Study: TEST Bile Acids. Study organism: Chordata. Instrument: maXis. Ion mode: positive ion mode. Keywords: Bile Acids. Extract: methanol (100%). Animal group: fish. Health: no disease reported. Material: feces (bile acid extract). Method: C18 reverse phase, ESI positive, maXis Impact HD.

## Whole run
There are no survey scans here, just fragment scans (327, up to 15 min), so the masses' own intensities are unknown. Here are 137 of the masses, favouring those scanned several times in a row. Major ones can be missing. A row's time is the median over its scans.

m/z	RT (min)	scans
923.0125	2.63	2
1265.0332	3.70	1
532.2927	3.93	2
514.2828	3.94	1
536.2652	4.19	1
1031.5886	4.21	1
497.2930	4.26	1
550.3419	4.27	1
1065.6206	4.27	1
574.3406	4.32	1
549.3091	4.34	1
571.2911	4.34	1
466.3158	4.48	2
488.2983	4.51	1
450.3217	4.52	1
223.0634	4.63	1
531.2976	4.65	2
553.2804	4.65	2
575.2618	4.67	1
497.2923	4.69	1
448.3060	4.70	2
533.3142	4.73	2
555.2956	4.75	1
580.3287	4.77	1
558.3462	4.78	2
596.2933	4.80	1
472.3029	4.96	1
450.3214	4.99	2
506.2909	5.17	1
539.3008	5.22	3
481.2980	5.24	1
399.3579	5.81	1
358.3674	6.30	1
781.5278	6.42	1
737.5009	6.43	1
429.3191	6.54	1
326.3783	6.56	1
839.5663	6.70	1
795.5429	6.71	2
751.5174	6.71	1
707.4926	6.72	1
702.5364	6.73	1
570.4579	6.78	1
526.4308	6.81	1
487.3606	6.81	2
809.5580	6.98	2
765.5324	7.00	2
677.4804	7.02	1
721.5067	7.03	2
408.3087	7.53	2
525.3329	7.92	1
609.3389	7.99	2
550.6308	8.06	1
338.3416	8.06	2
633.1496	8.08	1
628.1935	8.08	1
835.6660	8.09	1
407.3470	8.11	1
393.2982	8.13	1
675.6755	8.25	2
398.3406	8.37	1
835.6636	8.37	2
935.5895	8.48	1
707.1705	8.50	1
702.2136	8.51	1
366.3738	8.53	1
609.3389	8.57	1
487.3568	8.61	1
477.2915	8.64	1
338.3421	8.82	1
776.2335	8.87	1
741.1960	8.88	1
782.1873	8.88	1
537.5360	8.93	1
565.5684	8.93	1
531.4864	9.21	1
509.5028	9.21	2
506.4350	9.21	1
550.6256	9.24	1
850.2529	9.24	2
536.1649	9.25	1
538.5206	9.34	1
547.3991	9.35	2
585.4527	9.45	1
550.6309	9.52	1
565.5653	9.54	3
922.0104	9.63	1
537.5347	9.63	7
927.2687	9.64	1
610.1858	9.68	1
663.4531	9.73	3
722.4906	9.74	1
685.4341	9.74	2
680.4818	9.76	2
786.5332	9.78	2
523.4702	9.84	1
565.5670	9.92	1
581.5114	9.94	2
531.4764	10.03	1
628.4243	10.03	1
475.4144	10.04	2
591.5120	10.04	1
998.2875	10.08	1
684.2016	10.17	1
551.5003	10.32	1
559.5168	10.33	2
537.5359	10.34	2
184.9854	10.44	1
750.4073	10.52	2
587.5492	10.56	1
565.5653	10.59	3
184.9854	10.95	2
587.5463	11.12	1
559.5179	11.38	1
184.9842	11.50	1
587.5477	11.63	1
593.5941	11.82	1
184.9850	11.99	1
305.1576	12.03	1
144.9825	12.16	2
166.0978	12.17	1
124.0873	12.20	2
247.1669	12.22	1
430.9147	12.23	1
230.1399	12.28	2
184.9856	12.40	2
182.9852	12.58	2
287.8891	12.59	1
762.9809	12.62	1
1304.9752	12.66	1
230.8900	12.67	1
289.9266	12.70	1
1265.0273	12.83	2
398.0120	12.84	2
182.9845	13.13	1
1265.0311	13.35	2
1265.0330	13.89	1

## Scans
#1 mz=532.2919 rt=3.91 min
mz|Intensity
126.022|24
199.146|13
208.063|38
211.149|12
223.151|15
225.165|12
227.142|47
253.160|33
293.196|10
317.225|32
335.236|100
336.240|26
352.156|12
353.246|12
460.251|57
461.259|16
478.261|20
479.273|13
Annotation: Likely formula C26H45NO8S ([M+H]+, ion C26H46NO8S+). Estimated probability 0.96. Class: Steroids and steroid derivatives.
Peak assignments:
478.261 C26H40NO5S+ (3 H2O lost)
461.259 C26H39NO4S+•
460.251 C26H38NO4S+
335.236 C24H31O+
293.196 C14H29O6+
225.165 C17H21+
223.151 C14H23S+
211.149 C16H19+
208.063 C7H14NO4S+
126.022 C2H8NO3S+
Structure candidates for C26H45NO8S [M+H]+, most likely first:
CC(CCC(=O)NCCS(=O)(=O)O)C1CCC2(O)C3C(O)CC4CC(O)CC(O)C4(C)C3CCC12C (0.04)
CC(CCC(=O)NCCS(=O)(=O)O)C1CCC2C3C(O)C(O)C4CC(O)CCC4(C)C3CC(O)C12C (in silico) (0.03)
CC(CCC(=O)NCCS(=O)(=O)O)C1CCC2C3C(O)CC4CC(O)CC(O)C4(C)C3CC(O)C12C (in silico) (0.03)
other (0.90)

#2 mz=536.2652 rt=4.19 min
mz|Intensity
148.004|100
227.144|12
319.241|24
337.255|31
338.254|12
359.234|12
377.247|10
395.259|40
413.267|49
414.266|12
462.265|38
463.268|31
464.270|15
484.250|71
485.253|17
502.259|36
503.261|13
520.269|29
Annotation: Tentatively CC(CCC(=O)NCCS(=O)(=O)O)C1CCC2C3C(O)CC4CC(O)CCC4(C)C3CC(=O)C12C or a related isomer (C26H43NO7S, [M+Na]+). Estimated probability 0.58.
Peak assignments:
463.268 C24H40NaO7+ (C2H3NS lost)
462.265 C24H41NNaO4S+ (C2H2O3 lost)
413.267 C24H38NaO4+
395.259 C21H40NaO3S+
338.254 C16H36NO6+
319.241 C24H31+
148.004 C2H7NNaO3S+

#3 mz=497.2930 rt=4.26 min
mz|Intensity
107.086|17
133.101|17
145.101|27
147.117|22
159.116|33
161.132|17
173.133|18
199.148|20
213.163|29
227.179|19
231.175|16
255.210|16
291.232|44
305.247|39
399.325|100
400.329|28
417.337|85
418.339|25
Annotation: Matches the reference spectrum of CARP toxin. Formula C27H48O8S, ion [M+H-2H2O]+, structure CC(CCCC(CO)COS(=O)(=O)O)C1CCC2C3C(O)CC4CC(O)CCC4(C)C3CC(O)C12C. Stereochemistry is not determined. Class: Lipids and lipid-like molecules > Steroids and steroid derivatives.
Peak assignments:
417.337 C27H45O3+ (SO3 lost)
399.325 C27H43O2+ (H2O4S lost)
291.232 C19H31O2+
255.210 C19H27+
231.175 C16H23O+
227.179 C17H23+
213.163 C16H21+
199.148 C15H19+
173.133 C13H17+
161.132 C12H17+
159.116 C12H15+
147.117 C11H15+
145.101 C11H13+
133.101 C10H13+
107.086 C8H11+

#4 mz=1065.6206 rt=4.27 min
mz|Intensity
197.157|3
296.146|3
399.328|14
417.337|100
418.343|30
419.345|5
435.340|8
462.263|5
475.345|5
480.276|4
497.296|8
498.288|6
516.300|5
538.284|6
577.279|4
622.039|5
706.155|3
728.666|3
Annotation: Tentatively CC(CCCC(C)(O)COS(=O)(=O)O)C1CCC2C3C(O)CC4CC(O)CCC4(C)C3CC(O)C12C or a related isomer (C27H48O8S, [2M+H]+). This ion alone may not settle the call. Estimated probability 0.53.
Peak assignments:
475.345 C26H51O5S+
417.337 C27H45O3+
399.328 C24H47O2S+

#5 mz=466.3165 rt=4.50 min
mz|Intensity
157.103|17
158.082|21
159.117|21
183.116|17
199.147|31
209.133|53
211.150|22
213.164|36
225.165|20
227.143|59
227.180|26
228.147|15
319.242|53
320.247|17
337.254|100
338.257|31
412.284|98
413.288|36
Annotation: Neutral formula C26H43NO6 ([M+H]+); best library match glycocholic acid, SMILES CC(CCC(=O)NCC(=O)O)C1CCC2C3C(O)CC4CC(O)CCC4(C)C3CC(O)C12C. Class: Lipids and lipid-like molecules / Steroids and steroid derivatives.
Peak assignments:
412.284 C26H38NO3+ (3 H2O lost)
337.254 C24H33O+
319.242 C24H31+
227.180 C17H23+
227.143 C16H19O+
225.165 C17H21+
213.164 C16H21+
209.133 C16H17+
183.116 C14H15+
159.117 C12H15+
158.082 C7H12NO3+ (piece *C(C)CCC(=O)NCC(=O)O)

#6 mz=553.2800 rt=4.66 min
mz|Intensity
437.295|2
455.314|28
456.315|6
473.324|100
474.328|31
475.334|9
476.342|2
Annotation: Likely formula C27H46O8S ([M+Na]+, ion C27H46NaO8S+). Estimated probability 0.96. Class: Steroids and steroid derivatives.
Peak assignments:
473.324 C27H46NaO5+ (SO3 lost)
455.314 C27H44NaO4+ (H2O4S lost)

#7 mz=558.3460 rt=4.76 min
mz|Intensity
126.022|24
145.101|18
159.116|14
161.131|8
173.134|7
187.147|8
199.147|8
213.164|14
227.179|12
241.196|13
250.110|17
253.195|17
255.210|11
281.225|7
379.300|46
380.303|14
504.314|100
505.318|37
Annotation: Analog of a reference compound (CC(CCC(=O)NCCS(=O)(=O)O)C1C(O)CC2C3C(O)CC4CC(O)CCC4(C)C3CCC21C); mass difference +42.0470, +C3H6. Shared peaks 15, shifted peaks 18. Formula C29H51NO7S, [M+H]+. Treat the relationship as a lead only.
Peak assignments:
504.314 C29H46NO4S+ (3 H2O lost)
379.300 C27H39O+
255.210 C19H27+
253.195 C19H25+
250.110 C10H20NO4S+
241.196 C18H25+
227.179 C17H23+
213.164 C16H21+
187.147 C14H19+
173.134 C13H17+
159.116 C12H15+
145.101 C11H13+
126.022 C2H8NO3S+

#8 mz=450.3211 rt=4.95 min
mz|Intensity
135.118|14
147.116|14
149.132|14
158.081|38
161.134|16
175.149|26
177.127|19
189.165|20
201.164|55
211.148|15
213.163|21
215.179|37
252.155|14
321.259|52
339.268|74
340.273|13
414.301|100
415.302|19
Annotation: Likely Glycoursodeoxycholic acid, CC(CCC(=O)NCC(=O)O)C1CCC2C3C(O)CC4CC(O)CCC4(C)C3CCC12C (C26H43NO5, [M+H]+). Estimated probability 0.83. Class: Steroids and steroid derivatives.
Peak assignments:
414.301 C26H40NO3+ (2 H2O lost)
339.268 C24H35O+
215.179 C16H23+
213.163 C16H21+
211.148 C16H19+
201.164 C15H21+
189.165 C14H21+
177.127 C12H17O+
175.149 C13H19+
158.081 C7H12NO3+ (piece *C(C)CCC(=O)NCC(=O)O)
149.132 C11H17+
Structure candidates for C26H43NO5 [M+H]+, most likely first:
Glycoursodeoxycholic acid, CC(CCC(=O)NCC(=O)O)C1CCC2C3C(O)CC4CC(O)CCC4(C)C3CCC12C (0.83)
glycodeoxycholic acid, CC(CCC(=O)NCC(=O)O)C1CCC2C3CCC4CC(O)CCC4(C)C3CC(O)C12C (0.03)
other (0.14)

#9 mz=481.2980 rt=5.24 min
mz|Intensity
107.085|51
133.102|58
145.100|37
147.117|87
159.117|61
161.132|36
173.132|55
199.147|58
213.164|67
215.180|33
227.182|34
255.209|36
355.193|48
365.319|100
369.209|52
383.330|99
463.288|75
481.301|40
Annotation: Likely formula C27H48O7S ([M+H-2H2O]+, ion C27H45O5S+). Estimated probability 0.92. Class: Steroids and steroid derivatives.
Peak assignments:
481.301 C27H45O5S+ (precursor)
463.288 C27H43O4S+ (H2O lost)
369.209 C20H33O4S+
355.193 C19H31O4S+
227.182 C14H27S+
215.180 C16H23+
213.164 C16H21+
173.132 C13H17+
161.132 C12H17+
159.117 C12H15+
147.117 C11H15+
133.102 C10H13+
107.085 C8H11+
Structure candidates for C27H48O7S [M+H-2H2O]+, most likely first:
CC(CCCC(C)C1CCC2C3C(O)CC4CC(O)CCC4(C)C3CC(O)C12C)COS(=O)(=O)O (in silico) (0.10)
other (0.90)

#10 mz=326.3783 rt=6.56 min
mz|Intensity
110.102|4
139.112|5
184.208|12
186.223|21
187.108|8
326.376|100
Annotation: Tentatively Didecyl-dimethylammonium, CCCCCCCCCC[N+](C)(C)CCCCCCCCCC or a related isomer (C22H48N, [M]+).

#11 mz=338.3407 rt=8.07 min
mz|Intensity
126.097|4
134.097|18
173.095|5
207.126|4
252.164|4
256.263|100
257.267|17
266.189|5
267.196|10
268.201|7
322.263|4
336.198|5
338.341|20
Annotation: Likely formula C22H43NO ([M+H]+, ion C22H44NO+). This scan alone may not settle the call. Estimated probability 0.73.
Peak assignments:
338.341 C22H44NO+ (precursor)
256.263 C16H34NO+ (C6H10 lost)

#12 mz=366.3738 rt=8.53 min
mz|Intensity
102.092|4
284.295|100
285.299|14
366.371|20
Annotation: [M+H]+ of C24H47NO; probably N-cyclohexyloctadecanamide, CCCCCCCCCCCCCCCCCC(=O)NC1CCCCC1 or a near isomer. Estimated probability 0.78. Class: Fatty Acyls.
Peak assignments:
366.371 C24H48NO+ (precursor)
284.295 C18H38NO+ (C6H10 lost)

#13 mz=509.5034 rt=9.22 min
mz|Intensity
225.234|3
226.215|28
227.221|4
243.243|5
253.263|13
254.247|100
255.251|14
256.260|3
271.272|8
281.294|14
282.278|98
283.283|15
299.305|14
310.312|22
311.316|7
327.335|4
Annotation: Tentatively N-[2-(tetradecanoylamino)ethyl]hexadecanamide, CCCCCCCCCCCCCCCC(=O)NCCNC(=O)CCCCCCCCCCCCC or a related isomer (C32H64N2O2, [M+H]+).

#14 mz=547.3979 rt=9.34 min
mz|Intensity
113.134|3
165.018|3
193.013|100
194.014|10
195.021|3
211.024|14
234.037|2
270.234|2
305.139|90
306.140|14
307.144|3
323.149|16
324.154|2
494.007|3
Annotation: Likely formula C33H54O6 ([M+H]+, ion C33H55O6+). Estimated probability 0.97. Class: Benzene and substituted derivatives.
Peak assignments:
323.149 C17H23O6+
305.139 C17H21O5+
211.024 C9H7O6+
193.013 C9H5O5+
Structure candidates for C33H54O6 [M+H]+, most likely first:
Tris(2-ethylhexyl)trimellitate, CCCCC(CC)COC(=O)c1ccc(C(=O)OCC(CC)CCCC)c(C(=O)OCC(CC)CCCC)c1 (0.27)
trioctyl benzene-1,2,4-tricarboxylate, CCCCCCCCOC(=O)c1ccc(C(=O)OCCCCCCCC)c(C(=O)OCCCCCCCC)c1 (0.19)
tris(6-methylheptyl) benzene-1,2,4-tricarboxylate, CC(C)CCCCCOC(=O)c1ccc(C(=O)OCCCCCC(C)C)c(C(=O)OCCCCCC(C)C)c1 (0.05)
trioctan-2-yl benzene-1,2,4-tricarboxylate, CCCCCCC(C)OC(=O)c1ccc(C(=O)OC(C)CCCCCC)c(C(=O)OC(C)CCCCCC)c1 (0.04)
other (0.45)

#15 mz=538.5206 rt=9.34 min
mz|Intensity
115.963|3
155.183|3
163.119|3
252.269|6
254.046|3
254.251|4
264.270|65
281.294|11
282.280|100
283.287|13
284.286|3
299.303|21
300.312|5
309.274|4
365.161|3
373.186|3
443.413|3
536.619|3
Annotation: Cer 18:1;O2/16:0, C34H67NO3, [M+H]+; ceramide by its class-specific fragments.
Peak assignments:
282.280 C18H36NO+
264.270 C18H34N+
252.269 C17H34N+

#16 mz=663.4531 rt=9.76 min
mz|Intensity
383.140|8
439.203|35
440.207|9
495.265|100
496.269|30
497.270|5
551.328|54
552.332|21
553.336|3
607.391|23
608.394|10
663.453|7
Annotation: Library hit: Tris(2,4-di-tert-butylphenyl)phosphate; C42H63O4P; [M+H]+; CC(C)(C)c1ccc(OP(=O)(Oc2ccc(C(C)(C)C)cc2C(C)(C)C)Oc2ccc(C(C)(C)C)cc2C(C)(C)C)c(C(C)(C)C)c1. Class: Organic acids and derivatives > Organic phosphoric acids and derivatives.
Peak assignments:
663.453 C42H64O4P+ (precursor)
607.391 C38H56O4P+ (C4H8 lost)
551.328 C34H48O4P+
495.265 C30H40O4P+
439.203 C26H32O4P+
383.140 C22H24O4P+

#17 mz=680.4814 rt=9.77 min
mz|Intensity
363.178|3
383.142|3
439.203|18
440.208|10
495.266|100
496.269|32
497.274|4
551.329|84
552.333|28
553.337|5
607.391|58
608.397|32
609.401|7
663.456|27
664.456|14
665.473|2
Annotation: Comes out with scan 16, and the two masses fit one molecule, C42H63O4P, as [M+H]+ there and [M+NH4]+ here. Likely Tris(2,4-di-tert-butylphenyl)phosphate, CC(C)(C)c1ccc(OP(=O)(Oc2ccc(C(C)(C)C)cc2C(C)(C)C)Oc2ccc(C(C)(C)C)cc2C(C)(C)C)c(C(C)(C)C)c1 (C42H63O4P, [M+NH4]+). Estimated probability 0.80. Class: Organic phosphoric acids and derivatives.
Peak assignments:
663.456 C42H64O4P+ (NH3 lost)
607.391 C38H56O4P+ (C4H11N lost)
551.329 C34H48O4P+
495.266 C30H40O4P+
439.203 C26H32O4P+
Structure candidates for C42H63O4P [M+NH4]+, most likely first:
Tris(2,4-di-tert-butylphenyl)phosphate, CC(C)(C)c1ccc(OP(=O)(Oc2ccc(C(C)(C)C)cc2C(C)(C)C)Oc2ccc(C(C)(C)C)cc2C(C)(C)C)c(C(C)(C)C)c1 (0.80)
other (0.20)

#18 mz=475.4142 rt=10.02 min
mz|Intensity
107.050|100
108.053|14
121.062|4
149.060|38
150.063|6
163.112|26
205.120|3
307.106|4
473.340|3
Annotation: Tentatively octadecyl 3-(3-tert-butyl-4-hydroxyphenyl)propanoate, CCCCCCCCCCCCCCCCCCOC(=O)CCc1ccc(O)c(C(C)(C)C)c1 or a related isomer (C31H54O3, [M+H]+). Estimated probability 0.69. Class: Fatty Acyls.
Peak assignments:
163.112 C11H15O+
149.060 C9H9O2+
107.050 C7H7O+

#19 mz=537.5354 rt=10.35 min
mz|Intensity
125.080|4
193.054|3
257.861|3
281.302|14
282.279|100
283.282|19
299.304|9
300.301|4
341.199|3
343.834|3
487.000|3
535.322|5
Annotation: Tentatively N-[2-(hexadecanoylamino)ethyl]hexadecanamide, CCCCCCCCCCCCCCCC(=O)NCCNC(=O)CCCCCCCCCCCCCCC or a related isomer (C34H68N2O2, [M+H]+). Estimated probability 0.67. Class: Fatty Acyls. This scan alone may not settle the call.
Peak assignments:
282.279 C18H36NO+

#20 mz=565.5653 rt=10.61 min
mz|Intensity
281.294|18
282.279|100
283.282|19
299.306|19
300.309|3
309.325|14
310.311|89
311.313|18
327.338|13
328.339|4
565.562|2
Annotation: [M+H]+ of C36H72N2O2; probably N-[2-(hexadecanoylamino)ethyl]octadecanamide, CCCCCCCCCCCCCCCCCC(=O)NCCNC(=O)CCCCCCCCCCCCCCC or a near isomer. Estimated probability 0.73. Class: Fatty Acyls.
Peak assignments:
565.562 C36H73N2O2+ (precursor)
327.338 C20H43N2O+
310.311 C20H40NO+
299.306 C18H39N2O+
282.279 C18H36NO+

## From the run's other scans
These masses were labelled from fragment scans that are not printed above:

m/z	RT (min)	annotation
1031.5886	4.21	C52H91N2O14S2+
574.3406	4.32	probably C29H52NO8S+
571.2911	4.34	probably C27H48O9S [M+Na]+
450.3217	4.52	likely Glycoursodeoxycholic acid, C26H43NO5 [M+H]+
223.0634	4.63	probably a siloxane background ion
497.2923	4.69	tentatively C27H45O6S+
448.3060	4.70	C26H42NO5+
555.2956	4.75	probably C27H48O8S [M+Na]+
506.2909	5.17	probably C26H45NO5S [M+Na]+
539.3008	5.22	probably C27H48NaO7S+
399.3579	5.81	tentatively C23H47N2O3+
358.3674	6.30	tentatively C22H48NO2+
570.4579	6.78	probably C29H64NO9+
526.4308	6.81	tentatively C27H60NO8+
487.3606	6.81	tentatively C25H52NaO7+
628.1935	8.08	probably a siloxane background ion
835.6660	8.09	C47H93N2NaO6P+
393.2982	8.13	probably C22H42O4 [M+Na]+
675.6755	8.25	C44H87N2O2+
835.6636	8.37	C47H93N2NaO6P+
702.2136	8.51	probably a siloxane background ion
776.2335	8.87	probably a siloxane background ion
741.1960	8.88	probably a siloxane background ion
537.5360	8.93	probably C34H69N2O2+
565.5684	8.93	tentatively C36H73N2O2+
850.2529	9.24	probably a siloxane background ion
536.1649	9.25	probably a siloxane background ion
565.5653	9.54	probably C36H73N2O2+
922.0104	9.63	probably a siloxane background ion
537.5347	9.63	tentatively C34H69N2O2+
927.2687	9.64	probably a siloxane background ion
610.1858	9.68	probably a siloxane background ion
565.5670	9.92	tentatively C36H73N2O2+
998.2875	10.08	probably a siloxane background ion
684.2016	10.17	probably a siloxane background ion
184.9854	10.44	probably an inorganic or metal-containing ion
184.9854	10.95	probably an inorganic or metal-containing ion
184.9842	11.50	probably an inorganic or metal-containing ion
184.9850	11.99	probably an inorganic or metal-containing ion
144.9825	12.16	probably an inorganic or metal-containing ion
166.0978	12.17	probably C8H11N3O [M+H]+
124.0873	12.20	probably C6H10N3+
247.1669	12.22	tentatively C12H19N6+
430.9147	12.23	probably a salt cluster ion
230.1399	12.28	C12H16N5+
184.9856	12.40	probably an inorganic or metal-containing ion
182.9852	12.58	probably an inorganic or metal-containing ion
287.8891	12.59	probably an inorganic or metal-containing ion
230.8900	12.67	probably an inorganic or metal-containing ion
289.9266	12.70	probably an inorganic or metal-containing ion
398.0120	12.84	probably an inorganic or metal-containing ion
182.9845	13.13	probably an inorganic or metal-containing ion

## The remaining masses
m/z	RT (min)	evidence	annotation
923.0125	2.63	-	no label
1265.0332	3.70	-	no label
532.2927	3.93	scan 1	probably C26H45NO8S [M+H]+
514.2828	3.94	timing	probably [M+H-H2O]+ of the molecule that gives 532.2927 (C26H45NO8S)
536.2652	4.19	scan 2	tentatively CC(CCC(=O)NCCS(=O)(=O)O)C1CCC2C3C(O)CC4CC(O)CCC4(C)C3CC(=O)C12C or an isomer, C26H43NO7S [M+Na]+
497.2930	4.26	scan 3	putatively CARP toxin, C27H48O8S [M+H-2H2O]+
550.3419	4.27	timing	probably [M+NH4]+ of the molecule that gives 1065.6206 (C27H48O8S)
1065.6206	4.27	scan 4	tentatively CC(CCCC(C)(O)COS(=O)(=O)O)C1CCC2C3C(O)CC4CC(O)CCC4(C)C3CC(O)C12C or an isomer, C27H48O8S [2M+H]+
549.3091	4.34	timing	probably [M+H]+ of the molecule that gives 571.2911 (C27H48O9S)
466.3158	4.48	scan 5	putatively glycocholic acid, C26H43NO6 [M+H]+
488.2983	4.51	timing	probably [M+Na]+ of the molecule that gives 466.3158 (putatively glycocholic acid)
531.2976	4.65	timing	probably [M+H]+ of the molecule that gives 553.2804 (C27H46O8S)
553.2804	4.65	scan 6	probably C27H46O8S [M+Na]+
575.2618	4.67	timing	probably [M+2Na-H]+ of the molecule that gives 553.2804 (C27H46O8S)
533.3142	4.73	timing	probably [M+H]+ of the molecule that gives 555.2956 (C27H48O8S)
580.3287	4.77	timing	probably [M+Na]+ of the molecule that gives 558.3462 (C29H51NO7S)
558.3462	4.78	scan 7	probably C29H51NO7S [M+H]+
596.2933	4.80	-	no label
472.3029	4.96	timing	probably [M+Na]+ of the molecule that gives 450.3214 (likely Glycoursodeoxycholic acid)
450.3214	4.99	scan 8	likely Glycoursodeoxycholic acid, C26H43NO5 [M+H]+
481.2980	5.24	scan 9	probably C27H48O7S [M+H-2H2O]+
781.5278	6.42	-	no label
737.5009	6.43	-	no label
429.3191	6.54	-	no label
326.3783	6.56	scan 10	tentatively Didecyl-dimethylammonium or an isomer, C22H48N [M]+, usually a lab contaminant
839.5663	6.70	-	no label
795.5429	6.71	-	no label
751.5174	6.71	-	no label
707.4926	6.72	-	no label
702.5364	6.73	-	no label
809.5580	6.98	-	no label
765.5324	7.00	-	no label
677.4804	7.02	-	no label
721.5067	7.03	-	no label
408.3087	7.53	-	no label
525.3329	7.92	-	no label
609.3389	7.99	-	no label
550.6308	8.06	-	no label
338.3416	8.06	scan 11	probably C22H43NO [M+H]+
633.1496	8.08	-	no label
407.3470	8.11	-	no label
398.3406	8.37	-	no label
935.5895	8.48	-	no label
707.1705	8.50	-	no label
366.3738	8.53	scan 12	likely N-cyclohexyloctadecanamide or an isomer, C24H47NO [M+H]+, usually a lab contaminant
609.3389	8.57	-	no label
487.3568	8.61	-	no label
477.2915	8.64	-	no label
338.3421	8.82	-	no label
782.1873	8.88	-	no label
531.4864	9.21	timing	probably [M+Na]+ of the molecule that gives 509.5028 (C32H64N2O2), usually a lab contaminant
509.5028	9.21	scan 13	tentatively N-[2-(tetradecanoylamino)ethyl]hexadecanamide or an isomer, C32H64N2O2 [M+H]+, usually a lab contaminant
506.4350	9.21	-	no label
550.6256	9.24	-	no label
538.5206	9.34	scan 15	Cer 18:1;O2/16:0, C34H67NO3 [M+H]+
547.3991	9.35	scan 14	probably C33H54O6 [M+H]+
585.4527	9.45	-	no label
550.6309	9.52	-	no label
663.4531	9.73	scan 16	putatively Tris(2,4-di-tert-butylphenyl)phosphate, C42H63O4P [M+H]+, usually a lab contaminant
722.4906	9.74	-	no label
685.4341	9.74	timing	probably [M+Na]+ of the molecule that gives 663.4531 (putatively Tris(2,4-di-tert-butylphenyl)phosphate), usually a lab contaminant
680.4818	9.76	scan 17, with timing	probably [M+NH4]+ of the molecule that gives 663.4531 (putatively Tris(2,4-di-tert-butylphenyl)phosphate), usually a lab contaminant
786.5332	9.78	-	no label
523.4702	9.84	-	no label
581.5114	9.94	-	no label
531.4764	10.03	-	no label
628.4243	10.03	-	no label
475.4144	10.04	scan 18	tentatively octadecyl 3-(3-tert-butyl-4-hydroxyphenyl)propanoate or an isomer, C31H54O3 [M+H]+, usually a lab contaminant
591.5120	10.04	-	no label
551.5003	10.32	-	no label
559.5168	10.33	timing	probably [M+Na]+ of the molecule that gives 537.5359 (tentatively N-[2-(hexadecanoylamino)ethyl]hexadecanamide or an isomer), usually a lab contaminant
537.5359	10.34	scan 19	tentatively N-[2-(hexadecanoylamino)ethyl]hexadecanamide or an isomer, C34H68N2O2 [M+H]+, usually a lab contaminant
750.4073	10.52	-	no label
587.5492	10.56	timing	probably [M+Na]+ of the molecule that gives 565.5653 (likely N-[2-(hexadecanoylamino)ethyl]octadecanamide or an isomer), usually a lab contaminant
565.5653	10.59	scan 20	likely N-[2-(hexadecanoylamino)ethyl]octadecanamide or an isomer, C36H72N2O2 [M+H]+, usually a lab contaminant
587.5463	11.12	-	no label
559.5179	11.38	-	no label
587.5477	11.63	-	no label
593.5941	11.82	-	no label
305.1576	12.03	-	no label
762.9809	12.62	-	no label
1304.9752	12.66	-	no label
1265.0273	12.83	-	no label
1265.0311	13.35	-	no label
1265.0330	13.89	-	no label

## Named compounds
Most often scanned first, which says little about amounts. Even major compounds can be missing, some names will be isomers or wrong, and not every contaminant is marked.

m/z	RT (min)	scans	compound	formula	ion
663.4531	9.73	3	putatively Tris(2,4-di-tert-butylphenyl)phosphate, usually a lab contaminant	C42H63O4P	[M+H]+
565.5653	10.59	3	likely N-[2-(hexadecanoylamino)ethyl]octadecanamide or an isomer, usually a lab contaminant	C36H72N2O2	[M+H]+
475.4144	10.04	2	tentatively octadecyl 3-(3-tert-butyl-4-hydroxyphenyl)propanoate or an isomer, usually a lab contaminant	C31H54O3	[M+H]+
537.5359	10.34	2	tentatively N-[2-(hexadecanoylamino)ethyl]hexadecanamide or an isomer, usually a lab contaminant	C34H68N2O2	[M+H]+
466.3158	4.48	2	putatively glycocholic acid	C26H43NO6	[M+H]+
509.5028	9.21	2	tentatively N-[2-(tetradecanoylamino)ethyl]hexadecanamide or an isomer, usually a lab contaminant	C32H64N2O2	[M+H]+
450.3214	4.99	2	likely Glycoursodeoxycholic acid	C26H43NO5	[M+H]+
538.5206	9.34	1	Cer 18:1;O2/16:0	C34H67NO3	[M+H]+
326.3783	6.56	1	tentatively Didecyl-dimethylammonium or an isomer, usually a lab contaminant	C22H48N	[M]+
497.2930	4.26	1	putatively CARP toxin	C27H48O8S	[M+H-2H2O]+
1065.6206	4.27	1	tentatively CC(CCCC(C)(O)COS(=O)(=O)O)C1CCC2C3C(O)CC4CC(O)CCC4(C)C3CC(O)C12C or an isomer	C27H48O8S	[2M+H]+
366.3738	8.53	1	likely N-cyclohexyloctadecanamide or an isomer, usually a lab contaminant	C24H47NO	[M+H]+
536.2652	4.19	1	tentatively CC(CCC(=O)NCCS(=O)(=O)O)C1CCC2C3C(O)CC4CC(O)CCC4(C)C3CC(=O)C12C or an isomer	C26H43NO7S	[M+Na]+